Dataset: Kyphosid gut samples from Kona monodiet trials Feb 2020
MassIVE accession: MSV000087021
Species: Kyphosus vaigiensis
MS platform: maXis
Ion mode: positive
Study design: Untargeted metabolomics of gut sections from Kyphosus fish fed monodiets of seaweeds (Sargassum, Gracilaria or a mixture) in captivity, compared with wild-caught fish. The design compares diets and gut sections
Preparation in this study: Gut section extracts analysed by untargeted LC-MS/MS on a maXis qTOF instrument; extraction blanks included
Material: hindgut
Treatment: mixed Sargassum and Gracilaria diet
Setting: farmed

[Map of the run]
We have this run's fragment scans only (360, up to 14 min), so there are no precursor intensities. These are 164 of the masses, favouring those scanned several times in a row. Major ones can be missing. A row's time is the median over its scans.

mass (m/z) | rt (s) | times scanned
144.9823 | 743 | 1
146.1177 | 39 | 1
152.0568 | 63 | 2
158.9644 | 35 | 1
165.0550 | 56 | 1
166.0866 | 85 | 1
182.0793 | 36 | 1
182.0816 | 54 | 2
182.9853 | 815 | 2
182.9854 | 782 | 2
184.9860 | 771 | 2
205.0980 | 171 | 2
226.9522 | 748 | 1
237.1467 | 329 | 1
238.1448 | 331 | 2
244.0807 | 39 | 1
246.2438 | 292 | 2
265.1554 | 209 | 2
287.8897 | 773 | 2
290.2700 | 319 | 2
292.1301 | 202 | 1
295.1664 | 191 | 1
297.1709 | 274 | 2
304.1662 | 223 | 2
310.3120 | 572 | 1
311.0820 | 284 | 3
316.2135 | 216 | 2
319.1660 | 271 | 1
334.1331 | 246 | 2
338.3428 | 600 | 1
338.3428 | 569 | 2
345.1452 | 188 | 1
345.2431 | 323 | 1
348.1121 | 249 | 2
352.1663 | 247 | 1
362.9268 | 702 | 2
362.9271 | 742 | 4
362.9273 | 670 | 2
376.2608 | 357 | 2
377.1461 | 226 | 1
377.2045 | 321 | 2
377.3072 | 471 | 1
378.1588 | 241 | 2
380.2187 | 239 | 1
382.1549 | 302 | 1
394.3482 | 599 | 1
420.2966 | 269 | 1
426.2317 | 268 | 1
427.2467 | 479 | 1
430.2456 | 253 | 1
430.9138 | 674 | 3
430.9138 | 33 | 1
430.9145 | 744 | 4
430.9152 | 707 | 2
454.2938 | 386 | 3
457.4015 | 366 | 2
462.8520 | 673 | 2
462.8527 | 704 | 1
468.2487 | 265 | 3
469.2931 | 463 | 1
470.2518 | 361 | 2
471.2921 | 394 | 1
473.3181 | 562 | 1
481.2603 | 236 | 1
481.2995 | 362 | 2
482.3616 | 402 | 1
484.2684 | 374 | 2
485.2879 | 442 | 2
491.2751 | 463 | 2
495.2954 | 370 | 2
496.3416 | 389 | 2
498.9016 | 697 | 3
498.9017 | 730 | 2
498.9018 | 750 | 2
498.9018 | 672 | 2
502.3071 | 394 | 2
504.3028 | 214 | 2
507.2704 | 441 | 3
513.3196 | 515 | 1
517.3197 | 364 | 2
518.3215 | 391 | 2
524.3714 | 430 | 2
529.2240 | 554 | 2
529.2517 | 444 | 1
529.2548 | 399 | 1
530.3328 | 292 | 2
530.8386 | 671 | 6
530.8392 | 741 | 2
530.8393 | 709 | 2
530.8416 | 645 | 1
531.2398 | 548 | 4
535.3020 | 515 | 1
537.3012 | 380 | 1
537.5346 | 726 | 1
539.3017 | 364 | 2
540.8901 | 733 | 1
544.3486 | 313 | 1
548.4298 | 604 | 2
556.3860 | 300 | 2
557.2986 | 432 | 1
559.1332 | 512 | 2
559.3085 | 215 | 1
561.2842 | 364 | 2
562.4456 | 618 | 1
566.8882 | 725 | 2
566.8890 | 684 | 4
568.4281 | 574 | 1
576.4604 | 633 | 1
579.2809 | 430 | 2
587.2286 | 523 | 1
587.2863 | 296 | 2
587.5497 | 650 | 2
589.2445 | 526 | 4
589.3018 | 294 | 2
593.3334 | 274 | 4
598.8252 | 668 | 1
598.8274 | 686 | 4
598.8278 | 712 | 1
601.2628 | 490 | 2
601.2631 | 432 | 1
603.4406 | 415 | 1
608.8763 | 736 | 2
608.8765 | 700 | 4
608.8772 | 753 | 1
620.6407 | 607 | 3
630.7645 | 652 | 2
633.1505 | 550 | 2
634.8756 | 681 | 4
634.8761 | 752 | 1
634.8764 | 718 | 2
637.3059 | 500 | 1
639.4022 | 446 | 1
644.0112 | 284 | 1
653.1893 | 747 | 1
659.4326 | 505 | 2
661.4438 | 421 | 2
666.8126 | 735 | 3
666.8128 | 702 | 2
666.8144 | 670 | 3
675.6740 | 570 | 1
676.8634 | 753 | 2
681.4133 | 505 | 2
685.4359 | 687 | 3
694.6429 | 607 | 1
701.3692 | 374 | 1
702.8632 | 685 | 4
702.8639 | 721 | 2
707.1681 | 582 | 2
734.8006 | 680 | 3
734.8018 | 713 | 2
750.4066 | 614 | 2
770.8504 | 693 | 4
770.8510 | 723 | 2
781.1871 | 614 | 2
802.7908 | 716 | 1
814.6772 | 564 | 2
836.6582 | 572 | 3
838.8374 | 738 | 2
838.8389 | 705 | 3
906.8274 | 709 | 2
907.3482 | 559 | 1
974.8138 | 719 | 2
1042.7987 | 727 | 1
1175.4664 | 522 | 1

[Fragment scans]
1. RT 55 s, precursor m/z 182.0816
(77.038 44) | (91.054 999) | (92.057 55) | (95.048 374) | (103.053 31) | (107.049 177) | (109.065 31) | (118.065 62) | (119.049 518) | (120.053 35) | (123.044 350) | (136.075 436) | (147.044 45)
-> [M+H]+, C9H11NO3, NC(Cc1ccc(O)cc1)C(=O)O, Tyrosine [level 2]. Belongs to Carboxylic acids and derivatives.
Peaks:
  147.044 C9H7O2+
  136.075 C8H10NO+ tyrosine immonium
  123.044 C7H7O2+
  119.049 C8H7O+
  118.065 C8H8N+
  109.065 C7H9O+ (piece *Cc1ccc(O)cc1)
  107.049 C7H7O+ hydroxybenzyl
  103.053 C8H7+
  95.048 C6H7O+ (piece *c1ccc(O)cc1)
  91.054 C7H7+ benzyl/tropylium
  77.038 C6H5+ phenyl

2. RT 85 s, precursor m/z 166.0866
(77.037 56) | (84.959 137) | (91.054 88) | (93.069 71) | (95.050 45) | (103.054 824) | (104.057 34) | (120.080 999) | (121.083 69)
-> [M+H]+ of Phenylalanine (C9H11NO2); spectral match. NC(Cc1ccccc1)C(=O)O. (Organic acids and derivatives / Carboxylic acids and derivatives).
Peaks:
  120.080 C8H10N+ phenylalanine immonium
  103.054 C8H7+
  95.050 C6H7O+
  93.069 C7H9+ (piece *Cc1ccccc1)
  91.054 C7H7+ benzyl/tropylium

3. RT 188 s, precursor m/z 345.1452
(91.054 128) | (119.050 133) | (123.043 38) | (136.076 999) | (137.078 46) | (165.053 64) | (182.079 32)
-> [M+H]+ of Tyr-Tyr (C18H20N2O5); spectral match. NC(Cc1ccc(O)cc1)C(=O)NC(Cc1ccc(O)cc1)C(=O)O. (Carboxylic acids and derivatives).
Peaks:
  136.076 C8H10NO+ tyrosine immonium
  91.054 C7H7+ benzyl/tropylium

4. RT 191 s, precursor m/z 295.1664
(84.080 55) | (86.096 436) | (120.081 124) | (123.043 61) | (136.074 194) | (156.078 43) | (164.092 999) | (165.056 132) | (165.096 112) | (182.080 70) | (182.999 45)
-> Likely H-Leu-Tyr-OH, CC(C)CC(N)C(=O)NC(Cc1ccc(O)cc1)C(=O)O or a close isomer (C15H22N2O4, [M+H]+). Class: Carboxylic acids and derivatives.
Peaks:
  182.080 C9H12NO3+
  164.092 C6H14NO4+
  120.081 C8H10N+
  86.096 C5H12N+
  84.080 C5H10N+
Chance of each structure for C15H22N2O4 [M+H]+:
  0.15 H-Leu-Tyr-OH, CC(C)CC(N)C(=O)NC(Cc1ccc(O)cc1)C(=O)O
  0.08 Ile-Tyr, CCC(C)C(N)C(=O)NC(Cc1ccc(O)cc1)C(=O)O
  0.04 2-(6-aminohexanoylamino)-3-(4-hydroxyphenyl)propanoic acid, NCCCCCC(=O)NC(Cc1ccc(O)cc1)C(=O)O
  0.73 something else

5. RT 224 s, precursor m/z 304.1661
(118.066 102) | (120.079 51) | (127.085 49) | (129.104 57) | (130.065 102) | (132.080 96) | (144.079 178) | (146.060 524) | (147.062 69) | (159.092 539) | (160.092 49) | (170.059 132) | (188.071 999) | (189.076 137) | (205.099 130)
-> [M+H]+ of C16H21N3O3; a weak lead is Val-trp, CC(C)C(N)C(=O)NC(Cc1c[nH]c2ccccc12)C(=O)O or something close to it. Class: Carboxylic acids and derivatives.
Peaks:
  188.071 C11H10NO2+
  170.059 C11H8NO+
  159.092 C10H11N2+
  146.060 C9H8NO+
  144.079 C10H10N+
  132.080 C9H10N+
  130.065 C9H8N+
  118.066 C8H8N+

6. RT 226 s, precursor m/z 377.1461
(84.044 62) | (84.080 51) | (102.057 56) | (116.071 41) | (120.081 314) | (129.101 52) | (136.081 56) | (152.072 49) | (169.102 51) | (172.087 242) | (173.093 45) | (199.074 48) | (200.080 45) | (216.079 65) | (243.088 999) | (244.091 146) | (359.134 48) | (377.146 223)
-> Best structure, with high confidence: Riboflavin, Cc1cc2nc3c(=O)[nH]c(=O)nc-3n(CC(O)C(O)C(O)CO)c2cc1C (C17H20N4O6, [M+H]+). Class: Pteridines and derivatives.
Peaks:
  377.146 C17H21N4O6+ precursor
  359.134 C17H19N4O5+
  216.079 C16H10N+
  199.074 C13H11O2+
  172.087 C10H10N3+
  129.101 C6H13N2O+
  120.081 C8H10N+
  116.071 C5H10NO2+
  84.080 C5H10N+
  84.044 C4H6NO+
Chance of each structure for C17H20N4O6 [M+H]+:
  0.91 Riboflavin, Cc1cc2nc3c(=O)[nH]c(=O)nc-3n(CC(O)C(O)C(O)CO)c2cc1C
  0.09 something else

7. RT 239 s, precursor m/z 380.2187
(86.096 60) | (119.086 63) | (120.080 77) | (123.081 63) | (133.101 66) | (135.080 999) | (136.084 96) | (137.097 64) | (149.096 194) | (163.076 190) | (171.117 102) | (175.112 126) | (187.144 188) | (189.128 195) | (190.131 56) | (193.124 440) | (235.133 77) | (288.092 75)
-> [M+H]+ of C19H29N3O5; a weak lead is Thr-Ile-Phe, CCC(C)C(NC(=O)C(N)C(C)O)C(=O)NC(Cc1ccccc1)C(=O)O or something close to it. Class: Polypeptides. This scan alone may not settle the call.
Peaks:
  235.133 C14H19O3+
  189.128 C13H17O+
  187.144 C9H19N2O2+
  175.112 C12H15O+
  171.117 C13H15+
  163.076 C10H11O2+
  149.096 C10H13O+
  135.080 C9H11O+
  133.101 C10H13+
  123.081 C8H11O+
  120.080 C8H10N+
  86.096 C5H12N+
Chance of each structure for C19H29N3O5 [M+H]+:
  0.35 Thr-Ile-Phe, CCC(C)C(NC(=O)C(N)C(C)O)C(=O)NC(Cc1ccccc1)C(=O)O
  0.06 Thr-Leu-Phe, CC(C)CC(NC(=O)C(N)C(C)O)C(=O)NC(Cc1ccccc1)C(=O)O
  0.59 something else

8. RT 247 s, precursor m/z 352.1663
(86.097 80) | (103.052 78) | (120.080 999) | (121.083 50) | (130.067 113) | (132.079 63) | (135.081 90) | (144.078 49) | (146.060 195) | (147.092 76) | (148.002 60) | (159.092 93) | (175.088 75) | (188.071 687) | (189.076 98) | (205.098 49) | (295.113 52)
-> Level 2: H-phe-trp-oh | C20H21N3O3 | [M+H]+ | NC(Cc1ccccc1)C(=O)NC(Cc1c[nH]c2ccccc12)C(=O)O. Class: Carboxylic acids and derivatives.
Peaks:
  159.092 C10H11N2+ tryptophan immonium
  147.092 C9H11N2+
  146.060 C9H8NO+
  120.080 C8H10N+ phenylalanine immonium
  86.097 C5H12N+

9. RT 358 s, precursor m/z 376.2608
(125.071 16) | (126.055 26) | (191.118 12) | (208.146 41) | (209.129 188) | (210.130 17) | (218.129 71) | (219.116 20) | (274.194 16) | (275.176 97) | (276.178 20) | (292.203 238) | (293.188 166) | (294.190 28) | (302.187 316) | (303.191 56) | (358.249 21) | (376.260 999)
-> [M+H]+ of C21H33N3O3, probably CC(C)(C)C(=O)Nc1cc(NC(=O)C(C)(C)C)cc(NC(=O)C(C)(C)C)c1. Class: Benzene and substituted derivatives.
Peaks:
  376.260 C21H34N3O3+ precursor
  358.249 C21H32N3O2+
  302.187 C19H26O3+•
  275.176 C16H23N2O2+ (piece *c1cc(NC(=O)C(C)(C)C)cc(NC(=O)C(C)(C)C)c1)
  208.146 C13H20O2+•
  126.055 C6H8NO2+
  125.071 C6H9N2O+
Chance of each structure for C21H33N3O3 [M+H]+:
  0.71 CC(C)(C)C(=O)Nc1cc(NC(=O)C(C)(C)C)cc(NC(=O)C(C)(C)C)c1
  0.29 something else

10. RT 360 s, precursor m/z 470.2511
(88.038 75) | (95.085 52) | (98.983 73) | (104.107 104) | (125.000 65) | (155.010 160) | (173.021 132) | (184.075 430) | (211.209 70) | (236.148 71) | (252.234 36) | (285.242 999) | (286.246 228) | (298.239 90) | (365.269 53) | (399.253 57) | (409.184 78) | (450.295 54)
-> Tentatively the lipid LPS 14:0 (C20H40NO9P, [M+H]+).
Peaks:
  285.242 C17H33O3+
  236.148 C10H22NO5+
  184.075 C12H10NO+
  173.021 C3H10O6P+
  155.010 C3H8O5P+
  125.000 C2H6O4P+
  104.107 C5H14NO+
  98.983 H4O4P+
  95.085 C7H11+

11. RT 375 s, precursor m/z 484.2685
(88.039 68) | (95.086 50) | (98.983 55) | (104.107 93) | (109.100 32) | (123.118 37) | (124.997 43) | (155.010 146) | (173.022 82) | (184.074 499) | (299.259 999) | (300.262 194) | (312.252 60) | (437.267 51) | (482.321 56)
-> Tentatively the lipid LPS 15:0 (C21H42NO9P, [M+H]+).
Peaks:
  312.252 C18H34NO3+
  299.259 C18H35O3+
  184.074 C5H15NO4P+
  155.010 C3H8O5P+
  104.107 C5H14NO+
  88.039 C3H6NO2+

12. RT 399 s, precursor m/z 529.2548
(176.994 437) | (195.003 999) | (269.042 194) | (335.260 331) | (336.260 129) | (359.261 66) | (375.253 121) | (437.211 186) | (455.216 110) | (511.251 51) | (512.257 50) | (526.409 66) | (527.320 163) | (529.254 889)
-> Tentatively the lipid LPG 18:3 (C24H43O9P, [M+Na]+).
Peaks:
  529.254 C24H43NaO9P+ precursor
  375.253 C23H35O4+
  195.003 C3H9NaO6P+

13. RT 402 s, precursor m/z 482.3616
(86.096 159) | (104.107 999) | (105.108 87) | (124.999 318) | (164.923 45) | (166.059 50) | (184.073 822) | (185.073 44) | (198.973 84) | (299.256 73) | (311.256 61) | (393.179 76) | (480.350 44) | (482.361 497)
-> Probably LPC O-16:0, C24H52NO6P, as [M+H]+.
Peaks:
  482.361 C24H53NO6P+ precursor
  299.256 C18H35O3+
  184.073 C5H15NO4P+
  124.999 C2H6O4P+
  104.107 C5H14NO+
  86.096 C5H12N+

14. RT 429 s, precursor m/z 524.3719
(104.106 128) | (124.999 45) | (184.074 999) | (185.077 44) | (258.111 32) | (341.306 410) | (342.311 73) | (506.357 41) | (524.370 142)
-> Level 3: LPC 18:0 | C26H54NO7P | [M+H]+.
Peaks:
  524.370 C26H55NO7P+ precursor
  506.357 C26H53NO6P+
  341.306 C21H41O3+
  184.074 C5H15NO4P+
  124.999 C2H6O4P+
  104.106 C5H14NO+

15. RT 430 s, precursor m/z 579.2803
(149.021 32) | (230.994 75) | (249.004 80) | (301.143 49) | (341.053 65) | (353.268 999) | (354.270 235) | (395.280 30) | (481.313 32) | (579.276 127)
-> Probably SQMG 16:0, C25H48O11S, as [M+Na]+.
Peaks:
  579.276 C25H48NaO11S+ precursor
  353.268 C21H37O4+
  341.053 C11H17O10S+
  249.004 C6H10NaO7S+
  230.994 C8H7O6S+

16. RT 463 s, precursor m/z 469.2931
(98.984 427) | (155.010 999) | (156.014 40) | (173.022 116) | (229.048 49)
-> Tentatively the lipid LPG O-16:1 (C22H45O8P, [M+H]+).
Peaks:
  229.048 C6H14O7P+
  173.022 C3H10O6P+
  155.010 C3H8O5P+
  98.984 H4O4P+

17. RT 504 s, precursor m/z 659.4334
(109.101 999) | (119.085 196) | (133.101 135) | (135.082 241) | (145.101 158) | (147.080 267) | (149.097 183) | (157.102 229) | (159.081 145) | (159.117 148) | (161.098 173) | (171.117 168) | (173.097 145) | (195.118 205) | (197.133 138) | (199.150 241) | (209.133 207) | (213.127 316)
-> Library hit: Fucoxanthin; C42H58O6; [M+H]+; CC(=O)OC1CC(C)(C)C(=C=CC(C)=CC=CC(C)=CC=CC=C(C)C=CC=C(C)C(=O)CC23OC2(C)CC(O)CC3(C)C)C(C)(O)C1. (Prenol lipids).
Peaks:
  213.127 C15H17O+
  209.133 C16H17+
  171.117 C13H15+
  159.117 C12H15+
  147.080 C10H11O+
  145.101 C11H13+
  133.101 C10H13+
  119.085 C9H11+
  109.101 C8H13+

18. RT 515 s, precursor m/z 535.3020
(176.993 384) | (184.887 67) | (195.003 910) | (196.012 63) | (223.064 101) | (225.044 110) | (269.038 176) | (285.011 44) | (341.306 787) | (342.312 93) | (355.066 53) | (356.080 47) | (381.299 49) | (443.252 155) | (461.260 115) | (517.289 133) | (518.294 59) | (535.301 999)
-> Probably LPG 18:0, C24H49O9P, as [M+Na]+.
Peaks:
  535.301 C24H49NaO9P+ precursor
  517.289 C24H47NaO8P+
  443.252 C21H41NaO6P+
  381.299 C23H41O4+
  341.306 C21H41O3+
  195.003 C3H9NaO6P+
  176.993 C3H7NaO5P+

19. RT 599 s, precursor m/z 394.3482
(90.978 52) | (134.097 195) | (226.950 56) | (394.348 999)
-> [M+H]+ of C28H43N; a weak lead is DODPA, CC(C)(C)CC(C)(C)c1ccc(Nc2ccc(C(C)(C)CC(C)(C)C)cc2)cc1 or something close to it.
Peaks:
  394.348 C28H44N+ precursor
  134.097 C9H12N+
Chance of each structure for C28H43N [M+H]+:
  0.46 DODPA, CC(C)(C)CC(C)(C)c1ccc(Nc2ccc(C(C)(C)CC(C)(C)C)cc2)cc1
  0.54 something else

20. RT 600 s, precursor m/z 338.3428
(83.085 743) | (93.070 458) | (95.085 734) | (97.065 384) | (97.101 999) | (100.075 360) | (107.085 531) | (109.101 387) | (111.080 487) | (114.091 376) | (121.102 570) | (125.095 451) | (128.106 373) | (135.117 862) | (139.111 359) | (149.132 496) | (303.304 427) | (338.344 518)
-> Level 3: C22H43NO | [M+H]+ | FA 22:1 amide or isomer. Compound class: fatty acid amide.
Peaks:
  338.344 C22H44NO+ precursor
  303.304 C22H39+
  149.132 C11H17+
  139.111 C9H15O+
  135.117 C10H15+
  128.106 C7H14NO+
  125.095 C8H13O+
  114.091 C6H12NO+
  111.080 C7H11O+
  109.101 C8H13+
  107.085 C8H11+
  100.075 C5H10NO+
  97.101 C7H13+
  97.065 C6H9O+
  95.085 C7H11+
  93.070 C7H9+
  83.085 C6H11+

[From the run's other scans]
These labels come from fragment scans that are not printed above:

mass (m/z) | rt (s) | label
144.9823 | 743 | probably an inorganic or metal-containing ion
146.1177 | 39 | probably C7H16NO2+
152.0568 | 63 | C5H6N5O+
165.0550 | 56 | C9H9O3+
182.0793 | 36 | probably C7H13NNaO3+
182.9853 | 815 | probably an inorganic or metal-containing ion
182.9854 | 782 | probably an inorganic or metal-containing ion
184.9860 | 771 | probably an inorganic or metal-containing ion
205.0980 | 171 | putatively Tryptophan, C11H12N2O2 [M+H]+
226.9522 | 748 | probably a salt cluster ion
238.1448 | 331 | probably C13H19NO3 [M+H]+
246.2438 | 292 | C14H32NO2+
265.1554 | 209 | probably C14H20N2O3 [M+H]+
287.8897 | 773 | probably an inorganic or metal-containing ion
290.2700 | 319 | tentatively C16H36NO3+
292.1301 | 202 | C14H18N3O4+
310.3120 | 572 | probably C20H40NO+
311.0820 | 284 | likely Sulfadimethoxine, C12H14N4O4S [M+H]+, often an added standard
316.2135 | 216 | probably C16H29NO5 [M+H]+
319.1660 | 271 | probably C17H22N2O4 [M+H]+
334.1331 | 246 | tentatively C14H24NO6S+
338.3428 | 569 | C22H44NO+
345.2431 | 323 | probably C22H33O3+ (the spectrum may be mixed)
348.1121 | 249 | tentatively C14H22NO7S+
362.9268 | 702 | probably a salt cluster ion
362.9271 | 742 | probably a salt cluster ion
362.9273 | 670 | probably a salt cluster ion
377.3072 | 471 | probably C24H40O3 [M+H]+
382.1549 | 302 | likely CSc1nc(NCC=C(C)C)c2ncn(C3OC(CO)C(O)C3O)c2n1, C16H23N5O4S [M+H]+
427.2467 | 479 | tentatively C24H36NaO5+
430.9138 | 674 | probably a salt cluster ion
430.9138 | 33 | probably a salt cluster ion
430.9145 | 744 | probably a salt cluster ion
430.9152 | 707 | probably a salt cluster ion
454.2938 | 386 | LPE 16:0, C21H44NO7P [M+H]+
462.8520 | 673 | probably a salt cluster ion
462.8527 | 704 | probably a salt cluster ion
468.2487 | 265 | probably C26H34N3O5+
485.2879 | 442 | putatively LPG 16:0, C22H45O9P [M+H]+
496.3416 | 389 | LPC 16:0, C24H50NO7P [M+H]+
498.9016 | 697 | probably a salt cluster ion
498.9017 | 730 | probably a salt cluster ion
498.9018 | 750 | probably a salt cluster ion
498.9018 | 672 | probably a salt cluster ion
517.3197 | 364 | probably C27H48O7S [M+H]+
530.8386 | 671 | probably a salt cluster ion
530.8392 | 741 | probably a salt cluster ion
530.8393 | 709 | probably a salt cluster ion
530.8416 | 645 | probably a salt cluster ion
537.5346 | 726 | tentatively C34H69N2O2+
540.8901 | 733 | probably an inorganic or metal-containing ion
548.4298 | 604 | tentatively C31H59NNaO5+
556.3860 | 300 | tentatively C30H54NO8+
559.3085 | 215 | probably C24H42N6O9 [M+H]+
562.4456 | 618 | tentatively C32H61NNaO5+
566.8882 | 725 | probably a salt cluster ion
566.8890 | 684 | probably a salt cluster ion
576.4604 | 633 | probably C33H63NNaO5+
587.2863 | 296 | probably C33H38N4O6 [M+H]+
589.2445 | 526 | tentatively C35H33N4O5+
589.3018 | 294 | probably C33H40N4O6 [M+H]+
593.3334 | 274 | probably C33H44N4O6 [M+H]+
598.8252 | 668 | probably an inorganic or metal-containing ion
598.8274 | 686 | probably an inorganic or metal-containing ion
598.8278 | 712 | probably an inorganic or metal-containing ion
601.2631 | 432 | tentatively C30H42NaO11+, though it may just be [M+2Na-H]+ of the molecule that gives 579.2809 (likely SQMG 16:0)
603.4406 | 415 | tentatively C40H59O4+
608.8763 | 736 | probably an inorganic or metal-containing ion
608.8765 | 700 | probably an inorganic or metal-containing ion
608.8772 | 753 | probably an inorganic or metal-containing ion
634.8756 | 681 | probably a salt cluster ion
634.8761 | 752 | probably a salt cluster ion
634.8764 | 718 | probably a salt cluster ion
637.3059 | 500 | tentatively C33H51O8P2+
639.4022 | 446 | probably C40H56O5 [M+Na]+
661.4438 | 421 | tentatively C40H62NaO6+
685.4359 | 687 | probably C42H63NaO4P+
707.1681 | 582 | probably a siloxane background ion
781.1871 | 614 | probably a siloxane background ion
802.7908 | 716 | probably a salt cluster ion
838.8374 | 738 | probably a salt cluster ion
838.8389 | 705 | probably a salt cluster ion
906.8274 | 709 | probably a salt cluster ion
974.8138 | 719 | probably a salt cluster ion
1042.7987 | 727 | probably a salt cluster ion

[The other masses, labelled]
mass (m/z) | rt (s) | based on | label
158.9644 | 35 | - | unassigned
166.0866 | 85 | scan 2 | putatively Phenylalanine, C9H11NO2 [M+H]+
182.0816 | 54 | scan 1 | putatively Tyrosine, C9H11NO3 [M+H]+
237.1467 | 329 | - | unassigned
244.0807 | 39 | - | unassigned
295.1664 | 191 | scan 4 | likely H-Leu-Tyr-OH or an isomer, C15H22N2O4 [M+H]+
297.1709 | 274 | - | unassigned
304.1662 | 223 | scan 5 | tentatively Val-trp or an isomer, C16H21N3O3 [M+H]+
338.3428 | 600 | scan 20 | tentatively FA 22:1 amide or an isomer, C22H43NO [M+H]+, usually a lab contaminant
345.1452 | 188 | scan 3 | putatively Tyr-Tyr, C18H20N2O5 [M+H]+
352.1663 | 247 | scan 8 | putatively H-phe-trp-oh, C20H21N3O3 [M+H]+
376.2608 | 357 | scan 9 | likely CC(C)(C)C(=O)Nc1cc(NC(=O)C(C)(C)C)cc(NC(=O)C(C)(C)C)c1, C21H33N3O3 [M+H]+, usually a lab contaminant
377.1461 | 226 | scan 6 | Riboflavin, C17H20N4O6 [M+H]+
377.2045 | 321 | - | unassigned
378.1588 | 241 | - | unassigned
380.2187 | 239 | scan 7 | tentatively Thr-Ile-Phe or an isomer, C19H29N3O5 [M+H]+
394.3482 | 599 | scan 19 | tentatively DODPA or an isomer, C28H43N [M+H]+, usually a lab contaminant
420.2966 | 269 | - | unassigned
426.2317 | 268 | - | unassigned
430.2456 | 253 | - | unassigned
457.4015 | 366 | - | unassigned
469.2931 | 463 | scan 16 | tentatively LPG O-16:1, C22H45O8P [M+H]+
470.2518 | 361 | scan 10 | tentatively LPS 14:0, C20H40NO9P [M+H]+
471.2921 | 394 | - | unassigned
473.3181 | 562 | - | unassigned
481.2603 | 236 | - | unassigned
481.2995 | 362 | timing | probably [M+H-2H2O]+ of the molecule that gives 517.3197 (C27H48O7S)
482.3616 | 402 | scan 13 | likely LPC O-16:0, C24H52NO6P [M+H]+
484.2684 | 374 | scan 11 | tentatively LPS 15:0, C21H42NO9P [M+H]+
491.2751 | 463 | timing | probably [M+Na]+ of the molecule that gives 469.2931 (tentatively LPG O-16:1)
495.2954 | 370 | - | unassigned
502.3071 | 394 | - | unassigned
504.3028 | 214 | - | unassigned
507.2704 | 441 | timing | probably [M+Na]+ of the molecule that gives 485.2879 (putatively LPG 16:0)
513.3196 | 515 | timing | probably [M+H]+ of the molecule that gives 535.3020 (likely LPG 18:0)
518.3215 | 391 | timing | probably [M+Na]+ of the molecule that gives 496.3416 (LPC 16:0)
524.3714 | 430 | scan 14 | LPC 18:0, C26H54NO7P [M+H]+
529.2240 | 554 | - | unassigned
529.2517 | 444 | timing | probably [M+2Na-H]+ of the molecule that gives 485.2879 (putatively LPG 16:0)
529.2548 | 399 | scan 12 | tentatively LPG 18:3, C24H43O9P [M+Na]+
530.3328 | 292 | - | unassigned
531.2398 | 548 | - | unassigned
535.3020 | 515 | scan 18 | likely LPG 18:0, C24H49O9P [M+Na]+
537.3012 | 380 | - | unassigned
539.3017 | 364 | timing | probably [M+Na]+ of the molecule that gives 517.3197 (C27H48O7S)
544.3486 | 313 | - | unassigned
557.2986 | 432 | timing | probably [M+H]+ of the molecule that gives 579.2809 (likely SQMG 16:0)
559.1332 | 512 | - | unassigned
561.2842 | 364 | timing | probably [M+2Na-H]+ of the molecule that gives 517.3197 (C27H48O7S)
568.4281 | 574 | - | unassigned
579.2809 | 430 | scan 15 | likely SQMG 16:0, C25H48O11S [M+Na]+
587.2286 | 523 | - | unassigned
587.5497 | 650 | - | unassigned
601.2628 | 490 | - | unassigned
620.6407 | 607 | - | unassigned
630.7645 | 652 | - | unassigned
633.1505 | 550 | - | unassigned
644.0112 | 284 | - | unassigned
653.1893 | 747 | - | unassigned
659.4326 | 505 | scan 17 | putatively Fucoxanthin, C42H58O6 [M+H]+
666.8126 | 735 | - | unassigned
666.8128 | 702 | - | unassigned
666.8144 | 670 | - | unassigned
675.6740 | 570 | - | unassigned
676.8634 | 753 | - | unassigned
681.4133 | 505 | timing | probably [M+Na]+ of the molecule that gives 659.4326 (putatively Fucoxanthin)
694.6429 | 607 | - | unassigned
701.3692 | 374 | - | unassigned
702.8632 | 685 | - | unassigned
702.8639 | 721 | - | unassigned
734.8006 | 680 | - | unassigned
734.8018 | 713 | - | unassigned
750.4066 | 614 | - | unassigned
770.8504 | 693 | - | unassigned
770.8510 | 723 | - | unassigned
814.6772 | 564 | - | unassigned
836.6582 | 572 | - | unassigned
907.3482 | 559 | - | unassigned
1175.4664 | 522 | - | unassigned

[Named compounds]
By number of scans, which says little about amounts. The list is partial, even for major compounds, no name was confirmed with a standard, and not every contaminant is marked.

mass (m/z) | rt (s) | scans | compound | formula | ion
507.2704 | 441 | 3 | putatively LPG 16:0 | C22H45O9P | probably [M+Na]+
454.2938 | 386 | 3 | LPE 16:0 | C21H44NO7P | [M+H]+
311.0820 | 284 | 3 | likely Sulfadimethoxine, often an added standard | C12H14N4O4S | [M+H]+
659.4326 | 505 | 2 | putatively Fucoxanthin | C42H58O6 | [M+H]+
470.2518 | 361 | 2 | tentatively LPS 14:0 | C20H40NO9P | [M+H]+
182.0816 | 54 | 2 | putatively Tyrosine | C9H11NO3 | [M+H]+
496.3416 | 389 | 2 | LPC 16:0 | C24H50NO7P | [M+H]+
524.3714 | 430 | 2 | LPC 18:0 | C26H54NO7P | [M+H]+
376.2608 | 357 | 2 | likely CC(C)(C)C(=O)Nc1cc(NC(=O)C(C)(C)C)cc(NC(=O)C(C)(C)C)c1, usually a lab contaminant | C21H33N3O3 | [M+H]+
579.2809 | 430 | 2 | likely SQMG 16:0 | C25H48O11S | [M+Na]+
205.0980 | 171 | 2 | putatively Tryptophan | C11H12N2O2 | [M+H]+
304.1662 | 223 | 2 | tentatively Val-trp or an isomer | C16H21N3O3 | [M+H]+
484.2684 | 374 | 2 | tentatively LPS 15:0 | C21H42NO9P | [M+H]+
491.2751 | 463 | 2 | tentatively LPG O-16:1 | C22H45O8P | probably [M+Na]+
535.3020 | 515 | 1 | likely LPG 18:0 | C24H49O9P | [M+Na]+
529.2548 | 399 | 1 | tentatively LPG 18:3 | C24H43O9P | [M+Na]+
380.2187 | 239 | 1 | tentatively Thr-Ile-Phe or an isomer | C19H29N3O5 | [M+H]+
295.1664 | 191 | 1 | likely H-Leu-Tyr-OH or an isomer | C15H22N2O4 | [M+H]+
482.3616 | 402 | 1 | likely LPC O-16:0 | C24H52NO6P | [M+H]+
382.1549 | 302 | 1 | likely CSc1nc(NCC=C(C)C)c2ncn(C3OC(CO)C(O)C3O)c2n1 | C16H23N5O4S | [M+H]+
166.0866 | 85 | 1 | putatively Phenylalanine | C9H11NO2 | [M+H]+
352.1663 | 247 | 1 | putatively H-phe-trp-oh | C20H21N3O3 | [M+H]+
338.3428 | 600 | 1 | tentatively FA 22:1 amide or an isomer, usually a lab contaminant | C22H43NO | [M+H]+
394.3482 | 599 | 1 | tentatively DODPA or an isomer, usually a lab contaminant | C28H43N | [M+H]+
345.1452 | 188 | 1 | putatively Tyr-Tyr | C18H20N2O5 | [M+H]+
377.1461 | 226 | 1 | Riboflavin | C17H20N4O6 | [M+H]+